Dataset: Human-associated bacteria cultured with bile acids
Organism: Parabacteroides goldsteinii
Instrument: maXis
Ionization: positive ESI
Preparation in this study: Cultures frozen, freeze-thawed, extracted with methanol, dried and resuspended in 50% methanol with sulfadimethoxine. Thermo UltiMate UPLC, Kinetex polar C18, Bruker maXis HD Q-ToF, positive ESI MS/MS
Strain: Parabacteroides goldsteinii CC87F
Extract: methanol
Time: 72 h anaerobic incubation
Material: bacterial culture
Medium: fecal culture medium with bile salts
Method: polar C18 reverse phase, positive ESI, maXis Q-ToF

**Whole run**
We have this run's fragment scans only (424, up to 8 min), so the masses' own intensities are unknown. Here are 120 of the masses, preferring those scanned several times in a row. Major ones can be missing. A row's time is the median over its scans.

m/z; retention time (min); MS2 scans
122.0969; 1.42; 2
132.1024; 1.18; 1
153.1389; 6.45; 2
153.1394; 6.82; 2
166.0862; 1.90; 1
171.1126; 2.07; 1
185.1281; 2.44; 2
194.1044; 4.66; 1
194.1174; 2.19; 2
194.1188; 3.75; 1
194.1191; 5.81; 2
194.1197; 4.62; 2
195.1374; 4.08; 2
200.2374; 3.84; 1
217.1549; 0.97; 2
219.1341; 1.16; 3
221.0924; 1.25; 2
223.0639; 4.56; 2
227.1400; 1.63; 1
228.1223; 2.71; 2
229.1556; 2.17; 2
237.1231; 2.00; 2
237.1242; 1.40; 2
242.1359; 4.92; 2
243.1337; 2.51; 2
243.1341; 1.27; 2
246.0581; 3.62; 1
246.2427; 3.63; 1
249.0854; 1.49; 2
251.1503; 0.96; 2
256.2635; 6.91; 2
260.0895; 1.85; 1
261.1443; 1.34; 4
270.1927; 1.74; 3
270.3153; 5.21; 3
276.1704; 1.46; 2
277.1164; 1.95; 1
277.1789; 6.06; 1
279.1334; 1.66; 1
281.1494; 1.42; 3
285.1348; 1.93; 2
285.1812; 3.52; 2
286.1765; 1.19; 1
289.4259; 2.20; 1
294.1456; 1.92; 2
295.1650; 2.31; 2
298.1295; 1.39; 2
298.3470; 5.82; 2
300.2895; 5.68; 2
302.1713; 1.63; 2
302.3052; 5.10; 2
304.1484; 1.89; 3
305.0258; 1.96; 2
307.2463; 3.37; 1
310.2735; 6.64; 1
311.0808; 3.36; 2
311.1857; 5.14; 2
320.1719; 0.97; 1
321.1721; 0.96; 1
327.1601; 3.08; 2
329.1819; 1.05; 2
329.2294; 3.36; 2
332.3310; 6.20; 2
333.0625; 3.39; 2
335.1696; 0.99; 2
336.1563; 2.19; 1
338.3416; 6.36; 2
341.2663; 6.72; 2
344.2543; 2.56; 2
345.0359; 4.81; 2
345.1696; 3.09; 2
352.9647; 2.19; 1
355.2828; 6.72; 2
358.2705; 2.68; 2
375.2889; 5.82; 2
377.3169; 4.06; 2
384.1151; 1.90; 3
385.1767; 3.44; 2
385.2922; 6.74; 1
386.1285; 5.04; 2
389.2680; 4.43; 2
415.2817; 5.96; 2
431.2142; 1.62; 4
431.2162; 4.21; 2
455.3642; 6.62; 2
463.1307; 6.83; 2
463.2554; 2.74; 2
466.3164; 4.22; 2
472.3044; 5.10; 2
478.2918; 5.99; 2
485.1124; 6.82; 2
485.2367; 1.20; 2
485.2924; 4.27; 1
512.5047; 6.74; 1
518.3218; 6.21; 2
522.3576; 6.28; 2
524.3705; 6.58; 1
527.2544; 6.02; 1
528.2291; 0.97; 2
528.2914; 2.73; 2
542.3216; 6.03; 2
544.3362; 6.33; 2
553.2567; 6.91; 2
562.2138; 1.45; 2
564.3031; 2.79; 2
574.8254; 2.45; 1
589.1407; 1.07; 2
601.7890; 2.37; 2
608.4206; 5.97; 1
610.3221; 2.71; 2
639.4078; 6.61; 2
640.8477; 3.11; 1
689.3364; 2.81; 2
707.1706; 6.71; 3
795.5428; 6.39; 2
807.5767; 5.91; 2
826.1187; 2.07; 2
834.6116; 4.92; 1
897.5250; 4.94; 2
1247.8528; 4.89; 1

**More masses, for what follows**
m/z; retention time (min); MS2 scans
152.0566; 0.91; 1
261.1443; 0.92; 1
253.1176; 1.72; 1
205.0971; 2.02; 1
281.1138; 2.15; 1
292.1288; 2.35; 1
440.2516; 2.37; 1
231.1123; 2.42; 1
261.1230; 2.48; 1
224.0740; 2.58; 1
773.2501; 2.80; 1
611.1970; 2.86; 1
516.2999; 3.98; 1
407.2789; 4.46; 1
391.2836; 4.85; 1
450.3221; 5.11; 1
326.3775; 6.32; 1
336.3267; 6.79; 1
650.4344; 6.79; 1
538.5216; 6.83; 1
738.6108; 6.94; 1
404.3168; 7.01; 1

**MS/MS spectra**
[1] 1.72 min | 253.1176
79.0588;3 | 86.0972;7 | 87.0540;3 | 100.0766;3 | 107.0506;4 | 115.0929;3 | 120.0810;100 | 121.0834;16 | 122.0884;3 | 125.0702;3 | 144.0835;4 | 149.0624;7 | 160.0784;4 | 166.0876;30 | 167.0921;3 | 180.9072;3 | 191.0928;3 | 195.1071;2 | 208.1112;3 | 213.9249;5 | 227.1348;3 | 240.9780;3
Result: [M+H]+ of C12H16N2O4; a weak lead is Ser-phe, NC(CO)C(=O)NC(Cc1ccccc1)C(=O)O or something close to it. (p = 0.64). Class: Carboxylic acids and derivatives.
Peak assignments:
  120.0810 C8H10N+
  86.0972 C5H12N+

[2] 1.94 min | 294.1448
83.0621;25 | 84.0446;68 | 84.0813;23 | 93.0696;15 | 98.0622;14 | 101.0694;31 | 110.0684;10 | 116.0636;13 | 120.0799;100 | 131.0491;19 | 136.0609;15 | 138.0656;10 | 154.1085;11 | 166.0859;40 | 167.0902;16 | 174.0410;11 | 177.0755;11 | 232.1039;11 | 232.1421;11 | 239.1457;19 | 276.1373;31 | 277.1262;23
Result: Likely Gln-Phe, NC(=O)CCC(N)C(=O)NC(Cc1ccccc1)C(=O)O or a close isomer (C14H19N3O4, [M+H]+). (p = 0.74). Class: Carboxylic acids and derivatives.
Peak assignments:
  166.0859 C9H12NO2+
  138.0656 C6H8N3O+
  136.0609 C4H10NO4+
  131.0491 C9H7O+
  120.0799 C8H10N+
  93.0696 C7H9+
  84.0813 C5H10N+
  84.0446 C4H6NO+

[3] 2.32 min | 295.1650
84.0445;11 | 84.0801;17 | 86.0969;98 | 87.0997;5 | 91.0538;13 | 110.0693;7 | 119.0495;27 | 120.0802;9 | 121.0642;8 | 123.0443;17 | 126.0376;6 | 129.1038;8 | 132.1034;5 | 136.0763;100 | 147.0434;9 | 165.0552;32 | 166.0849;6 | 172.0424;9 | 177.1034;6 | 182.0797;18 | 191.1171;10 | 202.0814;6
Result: [M+H]+ of C15H22N2O4; a weak lead is H-Leu-Tyr-OH, CC(C)CC(N)C(=O)NC(Cc1ccc(O)cc1)C(=O)O or something close to it. (p = 0.55). Class: Carboxylic acids and derivatives.
Peak assignments:
  191.1171 C11H15N2O+
  165.0552 C9H9O3+
  147.0434 C9H7O2+
  136.0763 C8H10NO+
  123.0443 C7H7O2+
  121.0642 C8H9O+
  120.0802 C8H10N+
  119.0495 C8H7O+
  91.0538 C7H7+
  86.0969 C5H12N+
  84.0801 C5H10N+
  84.0445 C4H6NO+

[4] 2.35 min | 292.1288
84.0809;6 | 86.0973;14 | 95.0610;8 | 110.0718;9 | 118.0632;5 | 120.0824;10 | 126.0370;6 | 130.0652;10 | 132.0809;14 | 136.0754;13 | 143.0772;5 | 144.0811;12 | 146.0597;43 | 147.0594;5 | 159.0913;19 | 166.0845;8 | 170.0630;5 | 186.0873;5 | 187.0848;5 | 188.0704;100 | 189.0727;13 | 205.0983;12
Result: [M+H]+ of C14H17N3O4; a weak lead is NC(CO)C(=O)NC(Cc1c[nH]c2ccccc12)C(=O)O or something close to it. (p = 0.64). Class: Carboxylic acids and derivatives.
Peak assignments:
  188.0704 C11H10NO2+
  186.0873 C7H12N3O3+
  159.0913 C10H11N2+
  146.0597 C9H8NO+
  144.0811 C10H10N+
  136.0754 C8H10NO+
  132.0809 C9H10N+
  130.0652 C9H8N+
  110.0718 C5H8N3+
  95.0610 C5H7N2+
  86.0973 C5H12N+
  84.0809 C5H10N+

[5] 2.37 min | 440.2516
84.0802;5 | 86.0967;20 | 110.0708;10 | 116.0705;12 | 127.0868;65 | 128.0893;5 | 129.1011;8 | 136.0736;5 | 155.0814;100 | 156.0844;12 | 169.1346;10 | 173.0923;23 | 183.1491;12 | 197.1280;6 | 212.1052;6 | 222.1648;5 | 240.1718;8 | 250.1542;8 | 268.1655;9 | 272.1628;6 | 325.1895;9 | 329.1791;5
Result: [M+H]+ of C20H33N5O6; a weak lead is CC(C)CC(NC(=O)C1CCCN1C(=O)CN)C(=O)NCC(=O)N1CCCC1C(=O)O or something close to it. (p = 0.51). Class: Polypeptides.
Peak assignments:
  268.1655 C13H22N3O3+
  250.1542 C13H20N3O2+
  197.1280 C10H17N2O2+
  183.1491 C10H19N2O+
  173.0923 C7H13N2O3+
  155.0814 C7H11N2O2+
  127.0868 C6H11N2O+
  116.0705 C5H10NO2+
  110.0708 C5H8N3+
  86.0967 C5H12N+
  84.0802 C5H10N+
Chance of each structure for C20H33N5O6 [M+H]+:
  CC(C)CC(NC(=O)C1CCCN1C(=O)CN)C(=O)NCC(=O)N1CCCC1C(=O)O: 39%
  CCC(C)C(NC(=O)C1CCCN1C(=O)CN)C(=O)NCC(=O)N1CCCC1C(=O)O: 15%
  not listed: 46%

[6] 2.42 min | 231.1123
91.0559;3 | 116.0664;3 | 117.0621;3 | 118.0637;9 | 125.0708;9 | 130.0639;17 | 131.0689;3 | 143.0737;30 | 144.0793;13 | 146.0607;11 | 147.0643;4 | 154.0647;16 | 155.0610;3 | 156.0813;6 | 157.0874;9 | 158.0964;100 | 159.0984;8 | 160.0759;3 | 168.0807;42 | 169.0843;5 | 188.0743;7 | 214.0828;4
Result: [M+H]+ of Tetrahydroharman-3-carboxylic acid (C13H14N2O2); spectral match. CC1NC(C(=O)O)Cc2c1[nH]c1ccccc21. Compound class: Alkaloids and derivatives > Harmala alkaloids.
Peak assignments:
  168.0807 C12H10N+
  158.0964 C11H12N+
  156.0813 C11H10N+
  154.0647 C11H8N+
  146.0607 C9H8NO+
  143.0737 C10H9N+•
  130.0639 C9H8N+ indolylmethyl (quinolinium)

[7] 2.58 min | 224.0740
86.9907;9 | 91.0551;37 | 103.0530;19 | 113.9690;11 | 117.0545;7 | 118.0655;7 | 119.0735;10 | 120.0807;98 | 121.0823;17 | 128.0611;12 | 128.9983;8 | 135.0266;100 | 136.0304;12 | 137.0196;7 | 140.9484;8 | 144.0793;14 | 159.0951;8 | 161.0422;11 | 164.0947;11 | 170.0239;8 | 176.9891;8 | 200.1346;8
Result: [M+H]+ of C11H13NO2S; best candidate, uncertain: 2-benzyl-1,3-thiazolidine-4-carboxylic acid, O=C(O)C1CSC(Cc2ccccc2)N1. (p = 0.62). Class: Carboxylic acids and derivatives. A better scan would help confirm this.
Peak assignments:
  161.0422 C10H9S+
  135.0266 C8H7S+
  128.0611 C10H8+•
  120.0807 C8H10N+
  119.0735 C8H9N+•
  118.0655 C8H8N+
  91.0551 C7H7+
  86.9907 C3H3OS+
Chance of each structure for C11H13NO2S [M+H]+:
  2-benzyl-1,3-thiazolidine-4-carboxylic acid, O=C(O)C1CSC(Cc2ccccc2)N1: 62%
  2-(4-methylphenyl)-1,3-thiazolidine-4-carboxylic acid, Cc1ccc(C2NC(C(=O)O)CS2)cc1: 4%
  not listed: 34%

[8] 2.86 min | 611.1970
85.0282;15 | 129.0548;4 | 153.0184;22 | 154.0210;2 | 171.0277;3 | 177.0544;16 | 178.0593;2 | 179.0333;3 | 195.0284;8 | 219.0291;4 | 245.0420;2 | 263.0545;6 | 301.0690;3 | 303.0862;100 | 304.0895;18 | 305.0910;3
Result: [M+H]+ of C28H34O15; a weak lead is Hesperidin, COc1ccc(C2CC(=O)c3c(O)cc(OC4OC(COC5OC(C)C(O)C(O)C5O)C(O)C(O)C4O)cc3O2)cc1O or something close to it. (p = 0.52). Class: Flavonoids.
Peak assignments:
  303.0862 C16H15O6+
  263.0545 C13H11O6+
  195.0284 C9H7O5+
  177.0544 C10H9O3+
  153.0184 C7H5O4+
  129.0548 C6H9O3+
  85.0282 C4H5O2+

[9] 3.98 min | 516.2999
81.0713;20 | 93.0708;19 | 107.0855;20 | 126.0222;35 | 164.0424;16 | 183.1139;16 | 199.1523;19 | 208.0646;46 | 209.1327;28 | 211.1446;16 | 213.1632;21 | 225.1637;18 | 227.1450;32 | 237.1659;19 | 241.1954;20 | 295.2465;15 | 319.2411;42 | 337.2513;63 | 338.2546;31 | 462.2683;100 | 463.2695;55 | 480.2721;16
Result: Tentative: Taurocholic acid (C26H45NO7S, [M+H]+), CC(CCC(=O)NCCS(=O)(=O)O)C1CCC2C3C(O)CC4CC(O)CCC4(C)C3CC(O)C12C, or a close isomer. Belongs to Lipids and lipid-like molecules > Steroids and steroid derivatives.
Peak assignments:
  463.2695 C23H43O7S+
  462.2683 C26H40NO4S+
  337.2513 C24H33O+
  319.2411 C24H31+
  295.2465 C19H35S+
  241.1954 C18H25+
  237.1659 C15H25S+
  227.1450 C13H23OS+
  225.1637 C17H21+
  213.1632 C16H21+
  209.1327 C16H17+
  208.0646 C7H14NO4S+
  199.1523 C12H23S+
  126.0222 C2H8NO3S+
  107.0855 C8H11+
  93.0708 C7H9+

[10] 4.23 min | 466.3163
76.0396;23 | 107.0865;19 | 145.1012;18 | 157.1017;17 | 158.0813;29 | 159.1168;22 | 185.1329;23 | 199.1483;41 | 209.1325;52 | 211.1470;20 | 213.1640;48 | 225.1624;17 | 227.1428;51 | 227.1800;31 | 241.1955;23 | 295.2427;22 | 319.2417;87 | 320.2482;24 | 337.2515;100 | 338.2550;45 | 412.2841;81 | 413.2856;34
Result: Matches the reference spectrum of glycocholic acid. Formula C26H43NO6, ion [M+H]+, structure C(C)(CCC(O)=NCC(=O)O)C1CCC2C3C(O)CC4CC(O)CCC4(C)C3CC(O)C12C. (Lipids and lipid-like molecules / Steroids and steroid derivatives).
Peak assignments:
  412.2841 C26H38NO3+
  337.2515 C24H33O+
  320.2482 C24H32+•
  319.2417 C24H31+
  241.1955 C18H25+
  227.1800 C17H23+
  227.1428 C16H19O+
  225.1624 C17H21+
  213.1640 C16H21+
  211.1470 C16H19+
  209.1325 C16H17+
  199.1483 C15H19+
  185.1329 C14H17+
  159.1168 C12H15+
  158.0813 C7H12NO3+ (*C(C)CCC(O)=NCC(=O)O)
  157.1017 C12H13+
  145.1012 C11H13+

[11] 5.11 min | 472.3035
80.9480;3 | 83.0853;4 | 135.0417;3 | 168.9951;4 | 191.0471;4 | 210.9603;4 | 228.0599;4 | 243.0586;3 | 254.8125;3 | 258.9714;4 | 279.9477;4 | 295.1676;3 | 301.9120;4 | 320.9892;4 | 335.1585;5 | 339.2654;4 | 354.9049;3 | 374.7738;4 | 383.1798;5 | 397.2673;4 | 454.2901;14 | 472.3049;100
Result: [M+Na]+ of C26H43NO5; a weak lead is glycodeoxycholic acid, CC(CCC(=O)NCC(=O)O)C1CCC2C3CCC4CC(O)CCC4(C)C3CC(O)C12C or something close to it.

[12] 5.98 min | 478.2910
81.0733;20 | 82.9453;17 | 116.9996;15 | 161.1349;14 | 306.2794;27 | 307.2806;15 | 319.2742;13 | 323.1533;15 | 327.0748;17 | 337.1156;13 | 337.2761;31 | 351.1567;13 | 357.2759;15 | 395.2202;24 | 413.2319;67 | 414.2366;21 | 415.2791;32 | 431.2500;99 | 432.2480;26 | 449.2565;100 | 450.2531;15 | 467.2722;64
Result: Fragments are those of a lysophosphatidylethanolamine. Mass fits LPE 18:2, C23H44NO7P, as [M+H]+.
Peak assignments:
  432.2480 C21H39NO6P+
  413.2319 C21H36NO5P+•
  395.2202 C18H36O7P+
  351.1567 C15H28O7P+
  306.2794 C20H36NO+

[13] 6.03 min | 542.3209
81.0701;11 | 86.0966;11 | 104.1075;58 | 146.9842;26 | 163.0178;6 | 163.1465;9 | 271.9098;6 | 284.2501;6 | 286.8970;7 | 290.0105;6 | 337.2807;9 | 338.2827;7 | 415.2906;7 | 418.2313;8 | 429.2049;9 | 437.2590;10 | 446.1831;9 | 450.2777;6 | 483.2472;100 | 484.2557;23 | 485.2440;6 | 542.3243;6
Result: A weak lead: LPC 18:2, C26H50NO7P, [M+Na]+. (p = 0.60).
Peak assignments:
  542.3243 C26H50NNaO7P+ (precursor)
  483.2472 C23H41NaO7P+
  450.2777 C25H41NO4P+
  418.2313 C18H38NNaO6P+
  146.9842 C4H4O4P+
  104.1075 C5H14NO+
  86.0966 C5H12N+
  81.0701 C6H9+

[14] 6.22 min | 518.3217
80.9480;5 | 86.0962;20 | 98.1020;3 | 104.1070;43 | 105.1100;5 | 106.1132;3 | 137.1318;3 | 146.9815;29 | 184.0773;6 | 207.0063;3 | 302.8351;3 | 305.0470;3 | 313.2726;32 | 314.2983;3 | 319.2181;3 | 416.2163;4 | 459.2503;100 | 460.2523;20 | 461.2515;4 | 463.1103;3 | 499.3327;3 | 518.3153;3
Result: [M+Na]+ of C24H50NO7P. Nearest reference: LPC 16:0; the fit is partial. The spectrum gives chain length, not branching or attachment site. Compound class: lysophosphatidylcholine.
Peak assignments:
  518.3153 C24H50NNaO7P+ (precursor)
  459.2503 C21H41NaO7P+
  313.2726 C19H37O3+
  146.9815 C2H5NaO4P+
  104.1070 C5H14NO+
  86.0962 C5H12N+

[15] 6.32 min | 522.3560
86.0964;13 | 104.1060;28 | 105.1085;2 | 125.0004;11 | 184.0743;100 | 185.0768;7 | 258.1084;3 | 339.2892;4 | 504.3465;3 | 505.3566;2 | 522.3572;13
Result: lysophosphatidylcholine; LPC 18:1; C26H52NO7P; [M+H]+.
Peak assignments:
  522.3572 C26H53NO7P+ (precursor)
  125.0004 C2H6O4P+
  104.1060 C5H14NO+
  86.0964 C5H12N+

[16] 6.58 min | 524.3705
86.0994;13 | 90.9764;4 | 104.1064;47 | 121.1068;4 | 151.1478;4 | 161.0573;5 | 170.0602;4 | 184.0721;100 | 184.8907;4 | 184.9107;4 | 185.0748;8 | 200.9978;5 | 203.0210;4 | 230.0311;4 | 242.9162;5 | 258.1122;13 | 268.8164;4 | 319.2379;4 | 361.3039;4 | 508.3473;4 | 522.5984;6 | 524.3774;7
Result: LPC 18:0, C26H54NO7P, [M+H]+; lysophosphatidylcholine by its class-specific fragments.
Peak assignments:
  319.2379 C17H36O3P+
  184.0721 C5H15NO4P+
  104.1064 C5H14NO+

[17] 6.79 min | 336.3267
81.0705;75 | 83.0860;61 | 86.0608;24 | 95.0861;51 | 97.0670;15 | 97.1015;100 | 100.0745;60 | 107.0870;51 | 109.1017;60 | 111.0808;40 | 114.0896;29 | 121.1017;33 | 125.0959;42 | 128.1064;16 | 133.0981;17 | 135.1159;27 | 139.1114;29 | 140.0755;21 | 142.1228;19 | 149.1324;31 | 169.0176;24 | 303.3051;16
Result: A weak lead: FA 22:2 amide, C22H41NO, [M+H]+. A better scan would help confirm this. (p = 0.60).
Peak assignments:
  149.1324 C11H17+
  142.1228 C8H16NO+
  139.1114 C9H15O+
  135.1159 C10H15+
  128.1064 C7H14NO+
  125.0959 C8H13O+
  121.1017 C9H13+
  111.0808 C7H11O+
  109.1017 C8H13+
  100.0745 C5H10NO+
  97.1015 C7H13+
  95.0861 C7H11+
  86.0608 C4H8NO+
  83.0860 C6H11+
  81.0705 C6H9+

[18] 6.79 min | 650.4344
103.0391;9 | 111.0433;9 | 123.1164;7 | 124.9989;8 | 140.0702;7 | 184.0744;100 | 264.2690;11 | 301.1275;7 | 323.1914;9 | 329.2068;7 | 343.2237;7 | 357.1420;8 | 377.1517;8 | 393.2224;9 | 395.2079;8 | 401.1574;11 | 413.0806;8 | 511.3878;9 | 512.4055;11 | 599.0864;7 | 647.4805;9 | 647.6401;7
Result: A weak lead: PC 25:1;O, C33H64NO9P, [M+H]+. A better scan would help confirm this. (p = 0.59).
Peak assignments:
  512.4055 C26H59NO6P+
  511.3878 C30H56O4P+
  343.2237 C15H36O6P+
  329.2068 C14H34O6P+
  264.2690 C18H34N+
  140.0702 C7H10NO2+
  124.9989 C2H6O4P+
  123.1164 C9H15+
  111.0433 C6H7O2+
  103.0391 C4H7O3+

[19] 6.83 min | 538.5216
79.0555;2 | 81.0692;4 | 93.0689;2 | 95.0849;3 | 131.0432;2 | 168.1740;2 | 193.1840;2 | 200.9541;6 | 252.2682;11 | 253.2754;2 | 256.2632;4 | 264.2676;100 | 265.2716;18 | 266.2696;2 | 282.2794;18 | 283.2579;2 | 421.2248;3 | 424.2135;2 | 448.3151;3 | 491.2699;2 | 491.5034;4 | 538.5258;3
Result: Cer 18:1;O2/16:0, C34H67NO3, [M+H]+; ceramide by its class-specific fragments.
Peak assignments:
  282.2794 C18H36NO+
  264.2676 C18H34N+
  252.2682 C17H34N+

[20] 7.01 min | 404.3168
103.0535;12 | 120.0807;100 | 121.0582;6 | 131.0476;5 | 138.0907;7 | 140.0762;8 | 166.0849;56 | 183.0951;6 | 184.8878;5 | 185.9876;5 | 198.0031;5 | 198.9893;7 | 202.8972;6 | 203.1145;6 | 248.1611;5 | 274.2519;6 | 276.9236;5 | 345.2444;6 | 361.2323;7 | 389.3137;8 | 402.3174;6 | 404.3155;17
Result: [M+H]+ of C25H41NO3; a weak lead is Phe-C16:0, CCCCCCCCCCCCCCCC(=O)NC(Cc1ccccc1)C(=O)O or something close to it. A better scan would help confirm this. (p = 0.69).
Peak assignments:
  404.3155 C25H42NO3+ (precursor)
  274.2519 C19H32N+
  138.0907 C8H12NO+
  120.0807 C8H10N+
  103.0535 C8H7+
Chance of each structure for C25H41NO3 [M+H]+:
  Phe-C16:0, CCCCCCCCCCCCCCCC(=O)NC(Cc1ccccc1)C(=O)O: 42%
  not listed: 58%

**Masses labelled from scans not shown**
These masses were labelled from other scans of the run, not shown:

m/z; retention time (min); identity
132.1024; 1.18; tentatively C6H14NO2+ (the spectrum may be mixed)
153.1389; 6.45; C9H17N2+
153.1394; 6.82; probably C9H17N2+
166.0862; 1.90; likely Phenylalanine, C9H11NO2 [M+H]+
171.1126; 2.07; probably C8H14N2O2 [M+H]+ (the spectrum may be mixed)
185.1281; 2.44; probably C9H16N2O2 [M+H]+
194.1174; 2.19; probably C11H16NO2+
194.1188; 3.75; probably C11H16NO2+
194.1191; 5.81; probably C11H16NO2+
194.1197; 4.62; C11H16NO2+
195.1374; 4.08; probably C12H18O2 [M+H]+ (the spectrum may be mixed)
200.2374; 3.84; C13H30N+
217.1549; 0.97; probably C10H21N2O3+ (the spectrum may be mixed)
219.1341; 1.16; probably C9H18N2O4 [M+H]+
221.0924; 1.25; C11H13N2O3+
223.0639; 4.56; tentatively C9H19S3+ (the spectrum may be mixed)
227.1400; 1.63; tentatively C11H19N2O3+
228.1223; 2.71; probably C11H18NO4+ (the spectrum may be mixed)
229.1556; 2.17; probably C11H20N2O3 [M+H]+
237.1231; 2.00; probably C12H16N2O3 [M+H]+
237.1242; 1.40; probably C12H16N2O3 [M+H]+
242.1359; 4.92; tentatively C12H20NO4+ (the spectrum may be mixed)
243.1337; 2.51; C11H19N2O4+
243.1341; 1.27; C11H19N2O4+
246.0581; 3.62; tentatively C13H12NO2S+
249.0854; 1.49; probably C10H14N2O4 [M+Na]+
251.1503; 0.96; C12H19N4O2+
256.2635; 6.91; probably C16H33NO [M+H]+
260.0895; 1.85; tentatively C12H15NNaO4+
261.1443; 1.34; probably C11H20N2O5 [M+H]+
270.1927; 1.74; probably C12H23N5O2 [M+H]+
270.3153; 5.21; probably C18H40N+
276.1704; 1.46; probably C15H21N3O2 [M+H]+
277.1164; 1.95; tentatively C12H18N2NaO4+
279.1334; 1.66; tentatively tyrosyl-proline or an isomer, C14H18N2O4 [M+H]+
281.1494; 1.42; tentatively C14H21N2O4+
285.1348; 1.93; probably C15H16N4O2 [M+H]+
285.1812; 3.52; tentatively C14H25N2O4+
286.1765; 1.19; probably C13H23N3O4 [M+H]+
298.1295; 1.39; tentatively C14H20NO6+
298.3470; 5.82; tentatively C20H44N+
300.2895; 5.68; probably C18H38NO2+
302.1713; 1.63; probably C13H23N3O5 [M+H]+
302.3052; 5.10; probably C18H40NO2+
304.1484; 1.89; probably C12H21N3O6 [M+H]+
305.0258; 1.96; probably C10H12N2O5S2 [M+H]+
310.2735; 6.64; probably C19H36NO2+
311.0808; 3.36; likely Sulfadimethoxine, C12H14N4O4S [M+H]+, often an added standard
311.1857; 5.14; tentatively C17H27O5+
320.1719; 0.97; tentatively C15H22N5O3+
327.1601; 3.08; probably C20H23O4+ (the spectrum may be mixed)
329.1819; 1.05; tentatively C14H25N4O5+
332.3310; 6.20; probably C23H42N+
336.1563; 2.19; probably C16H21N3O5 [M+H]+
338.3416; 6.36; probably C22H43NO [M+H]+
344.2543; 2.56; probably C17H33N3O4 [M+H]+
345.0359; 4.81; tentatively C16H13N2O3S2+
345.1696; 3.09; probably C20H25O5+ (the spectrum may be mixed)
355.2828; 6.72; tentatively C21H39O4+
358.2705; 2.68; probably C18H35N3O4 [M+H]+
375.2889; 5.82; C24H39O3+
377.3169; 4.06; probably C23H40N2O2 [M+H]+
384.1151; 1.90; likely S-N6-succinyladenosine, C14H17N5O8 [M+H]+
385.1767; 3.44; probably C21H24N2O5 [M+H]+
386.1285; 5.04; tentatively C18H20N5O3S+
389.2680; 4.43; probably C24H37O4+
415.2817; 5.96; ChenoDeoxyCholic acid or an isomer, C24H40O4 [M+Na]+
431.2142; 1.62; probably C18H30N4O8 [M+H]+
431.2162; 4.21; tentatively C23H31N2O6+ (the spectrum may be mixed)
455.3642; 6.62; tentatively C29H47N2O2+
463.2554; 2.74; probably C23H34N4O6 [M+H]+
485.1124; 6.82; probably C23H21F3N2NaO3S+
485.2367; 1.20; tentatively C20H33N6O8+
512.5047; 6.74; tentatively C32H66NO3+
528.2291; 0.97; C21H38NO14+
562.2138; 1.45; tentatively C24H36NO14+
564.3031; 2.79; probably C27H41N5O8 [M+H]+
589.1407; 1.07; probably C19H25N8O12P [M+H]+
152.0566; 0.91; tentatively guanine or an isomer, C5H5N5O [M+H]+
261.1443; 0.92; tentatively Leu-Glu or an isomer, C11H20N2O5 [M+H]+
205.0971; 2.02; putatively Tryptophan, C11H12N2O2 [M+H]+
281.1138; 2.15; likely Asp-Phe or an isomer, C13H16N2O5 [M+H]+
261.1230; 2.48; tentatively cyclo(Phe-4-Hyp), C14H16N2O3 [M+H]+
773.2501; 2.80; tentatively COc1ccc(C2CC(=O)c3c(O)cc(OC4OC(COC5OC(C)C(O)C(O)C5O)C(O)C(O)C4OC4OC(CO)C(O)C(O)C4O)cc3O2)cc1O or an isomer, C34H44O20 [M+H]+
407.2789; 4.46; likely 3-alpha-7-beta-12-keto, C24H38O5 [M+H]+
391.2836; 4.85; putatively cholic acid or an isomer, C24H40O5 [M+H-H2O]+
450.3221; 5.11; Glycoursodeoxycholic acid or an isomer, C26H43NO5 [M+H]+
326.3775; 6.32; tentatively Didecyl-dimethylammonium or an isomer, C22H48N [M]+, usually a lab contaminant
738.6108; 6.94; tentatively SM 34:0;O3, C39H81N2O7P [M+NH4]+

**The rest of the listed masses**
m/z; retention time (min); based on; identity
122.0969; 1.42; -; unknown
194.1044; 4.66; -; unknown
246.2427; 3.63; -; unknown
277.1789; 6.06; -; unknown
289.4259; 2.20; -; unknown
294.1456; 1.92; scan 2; likely Gln-Phe or an isomer, C14H19N3O4 [M+H]+
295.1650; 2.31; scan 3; tentatively H-Leu-Tyr-OH or an isomer, C15H22N2O4 [M+H]+
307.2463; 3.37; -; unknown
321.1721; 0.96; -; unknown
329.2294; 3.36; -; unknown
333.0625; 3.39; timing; probably [M+Na]+ of the molecule that gives 311.0808 (likely Sulfadimethoxine), often an added standard
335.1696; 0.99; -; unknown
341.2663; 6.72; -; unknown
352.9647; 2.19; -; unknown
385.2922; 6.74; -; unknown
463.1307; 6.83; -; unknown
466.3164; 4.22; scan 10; putatively glycocholic acid, C26H43NO6 [M+H]+
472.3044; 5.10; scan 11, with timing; tentatively glycodeoxycholic acid or an isomer, C26H43NO5 [M+Na]+, though it may just be [M+Na]+ of the molecule that gives 450.3221 (Glycoursodeoxycholic acid or an isomer)
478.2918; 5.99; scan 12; LPE 18:2, C23H44NO7P [M+H]+
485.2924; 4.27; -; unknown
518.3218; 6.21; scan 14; tentatively LPC 16:0 or an isomer, C24H50NO7P [M+Na]+
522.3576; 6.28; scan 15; LPC 18:1, C26H52NO7P [M+H]+
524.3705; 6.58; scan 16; LPC 18:0, C26H54NO7P [M+H]+
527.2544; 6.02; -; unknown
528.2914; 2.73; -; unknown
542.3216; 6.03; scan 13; tentatively LPC 18:2, C26H50NO7P [M+Na]+
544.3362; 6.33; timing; probably [M+Na]+ of the molecule that gives 522.3576 (LPC 18:1)
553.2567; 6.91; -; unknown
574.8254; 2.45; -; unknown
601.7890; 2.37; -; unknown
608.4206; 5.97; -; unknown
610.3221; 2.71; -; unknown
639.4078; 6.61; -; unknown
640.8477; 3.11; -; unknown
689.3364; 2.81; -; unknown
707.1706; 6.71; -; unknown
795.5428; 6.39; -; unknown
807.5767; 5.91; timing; probably [2M+Na]+ of the molecule that gives 415.2817 (ChenoDeoxyCholic acid or an isomer)
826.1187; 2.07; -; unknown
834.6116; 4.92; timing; probably [2M+NH4]+ of the molecule that gives 391.2836 (putatively cholic acid or an isomer)
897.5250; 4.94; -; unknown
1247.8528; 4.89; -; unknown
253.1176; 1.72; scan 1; tentatively Ser-phe or an isomer, C12H16N2O4 [M+H]+
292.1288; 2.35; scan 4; tentatively NC(CO)C(=O)NC(Cc1c[nH]c2ccccc12)C(=O)O or an isomer, C14H17N3O4 [M+H]+
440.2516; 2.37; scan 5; tentatively CC(C)CC(NC(=O)C1CCCN1C(=O)CN)C(=O)NCC(=O)N1CCCC1C(=O)O or an isomer, C20H33N5O6 [M+H]+
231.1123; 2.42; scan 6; putatively Tetrahydroharman-3-carboxylic acid, C13H14N2O2 [M+H]+
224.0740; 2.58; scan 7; tentatively 2-benzyl-1,3-thiazolidine-4-carboxylic acid, C11H13NO2S [M+H]+
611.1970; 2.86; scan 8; tentatively Hesperidin or an isomer, C28H34O15 [M+H]+
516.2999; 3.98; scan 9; tentatively Taurocholic acid or an isomer, C26H45NO7S [M+H]+
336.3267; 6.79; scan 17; tentatively FA 22:2 amide, C22H41NO [M+H]+, usually a lab contaminant
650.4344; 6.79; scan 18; tentatively PC 25:1;O, C33H64NO9P [M+H]+
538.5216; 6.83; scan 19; Cer 18:1;O2/16:0, C34H67NO3 [M+H]+
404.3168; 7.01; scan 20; tentatively Phe-C16:0 or an isomer, C25H41NO3 [M+H]+

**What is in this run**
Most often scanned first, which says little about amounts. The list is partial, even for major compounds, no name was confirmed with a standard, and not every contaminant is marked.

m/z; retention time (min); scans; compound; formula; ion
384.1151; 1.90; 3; likely S-N6-succinyladenosine; C14H17N5O8; [M+H]+
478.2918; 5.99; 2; LPE 18:2; C23H44NO7P; [M+H]+
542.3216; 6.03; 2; tentatively LPC 18:2; C26H50NO7P; [M+Na]+
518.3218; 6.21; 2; tentatively LPC 16:0 or an isomer; C24H50NO7P; [M+Na]+
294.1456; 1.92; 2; likely Gln-Phe or an isomer; C14H19N3O4; [M+H]+
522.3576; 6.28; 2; LPC 18:1; C26H52NO7P; [M+H]+
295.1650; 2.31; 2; tentatively H-Leu-Tyr-OH or an isomer; C15H22N2O4; [M+H]+
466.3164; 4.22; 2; putatively glycocholic acid; C26H43NO6; [M+H]+
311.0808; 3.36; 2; likely Sulfadimethoxine, often an added standard; C12H14N4O4S; [M+H]+
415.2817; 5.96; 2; ChenoDeoxyCholic acid or an isomer; C24H40O4; [M+Na]+
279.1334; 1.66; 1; tentatively tyrosyl-proline or an isomer; C14H18N2O4; [M+H]+
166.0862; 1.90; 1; likely Phenylalanine; C9H11NO2; [M+H]+
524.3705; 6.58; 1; LPC 18:0; C26H54NO7P; [M+H]+
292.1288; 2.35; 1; tentatively NC(CO)C(=O)NC(Cc1c[nH]c2ccccc12)C(=O)O or an isomer; C14H17N3O4; [M+H]+
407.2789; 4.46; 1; likely 3-alpha-7-beta-12-keto; C24H38O5; [M+H]+
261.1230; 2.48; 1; tentatively cyclo(Phe-4-Hyp); C14H16N2O3; [M+H]+
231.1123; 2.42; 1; putatively Tetrahydroharman-3-carboxylic acid; C13H14N2O2; [M+H]+
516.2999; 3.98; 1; tentatively Taurocholic acid or an isomer; C26H45NO7S; [M+H]+
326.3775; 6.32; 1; tentatively Didecyl-dimethylammonium or an isomer, usually a lab contaminant; C22H48N; [M]+
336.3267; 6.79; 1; tentatively FA 22:2 amide, usually a lab contaminant; C22H41NO; [M+H]+
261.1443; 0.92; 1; tentatively Leu-Glu or an isomer; C11H20N2O5; [M+H]+
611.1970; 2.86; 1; tentatively Hesperidin or an isomer; C28H34O15; [M+H]+
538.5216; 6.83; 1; Cer 18:1;O2/16:0; C34H67NO3; [M+H]+
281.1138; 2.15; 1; likely Asp-Phe or an isomer; C13H16N2O5; [M+H]+
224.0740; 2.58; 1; tentatively 2-benzyl-1,3-thiazolidine-4-carboxylic acid; C11H13NO2S; [M+H]+
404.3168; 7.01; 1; tentatively Phe-C16:0 or an isomer; C25H41NO3; [M+H]+
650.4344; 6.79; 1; tentatively PC 25:1;O; C33H64NO9P; [M+H]+
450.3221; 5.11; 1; Glycoursodeoxycholic acid or an isomer; C26H43NO5; [M+H]+
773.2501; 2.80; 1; tentatively COc1ccc(C2CC(=O)c3c(O)cc(OC4OC(COC5OC(C)C(O)C(O)C5O)C(O)C(O)C4OC4OC(CO)C(O)C(O)C4O)cc3O2)cc1O or an isomer; C34H44O20; [M+H]+
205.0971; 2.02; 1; putatively Tryptophan; C11H12N2O2; [M+H]+
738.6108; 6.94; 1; tentatively SM 34:0;O3; C39H81N2O7P; [M+NH4]+
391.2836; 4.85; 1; putatively cholic acid or an isomer; C24H40O5; [M+H-H2O]+
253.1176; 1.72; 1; tentatively Ser-phe or an isomer; C12H16N2O4; [M+H]+
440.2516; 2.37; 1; tentatively CC(C)CC(NC(=O)C1CCCN1C(=O)CN)C(=O)NCC(=O)N1CCCC1C(=O)O or an isomer; C20H33N5O6; [M+H]+
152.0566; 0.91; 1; tentatively guanine or an isomer; C5H5N5O; [M+H]+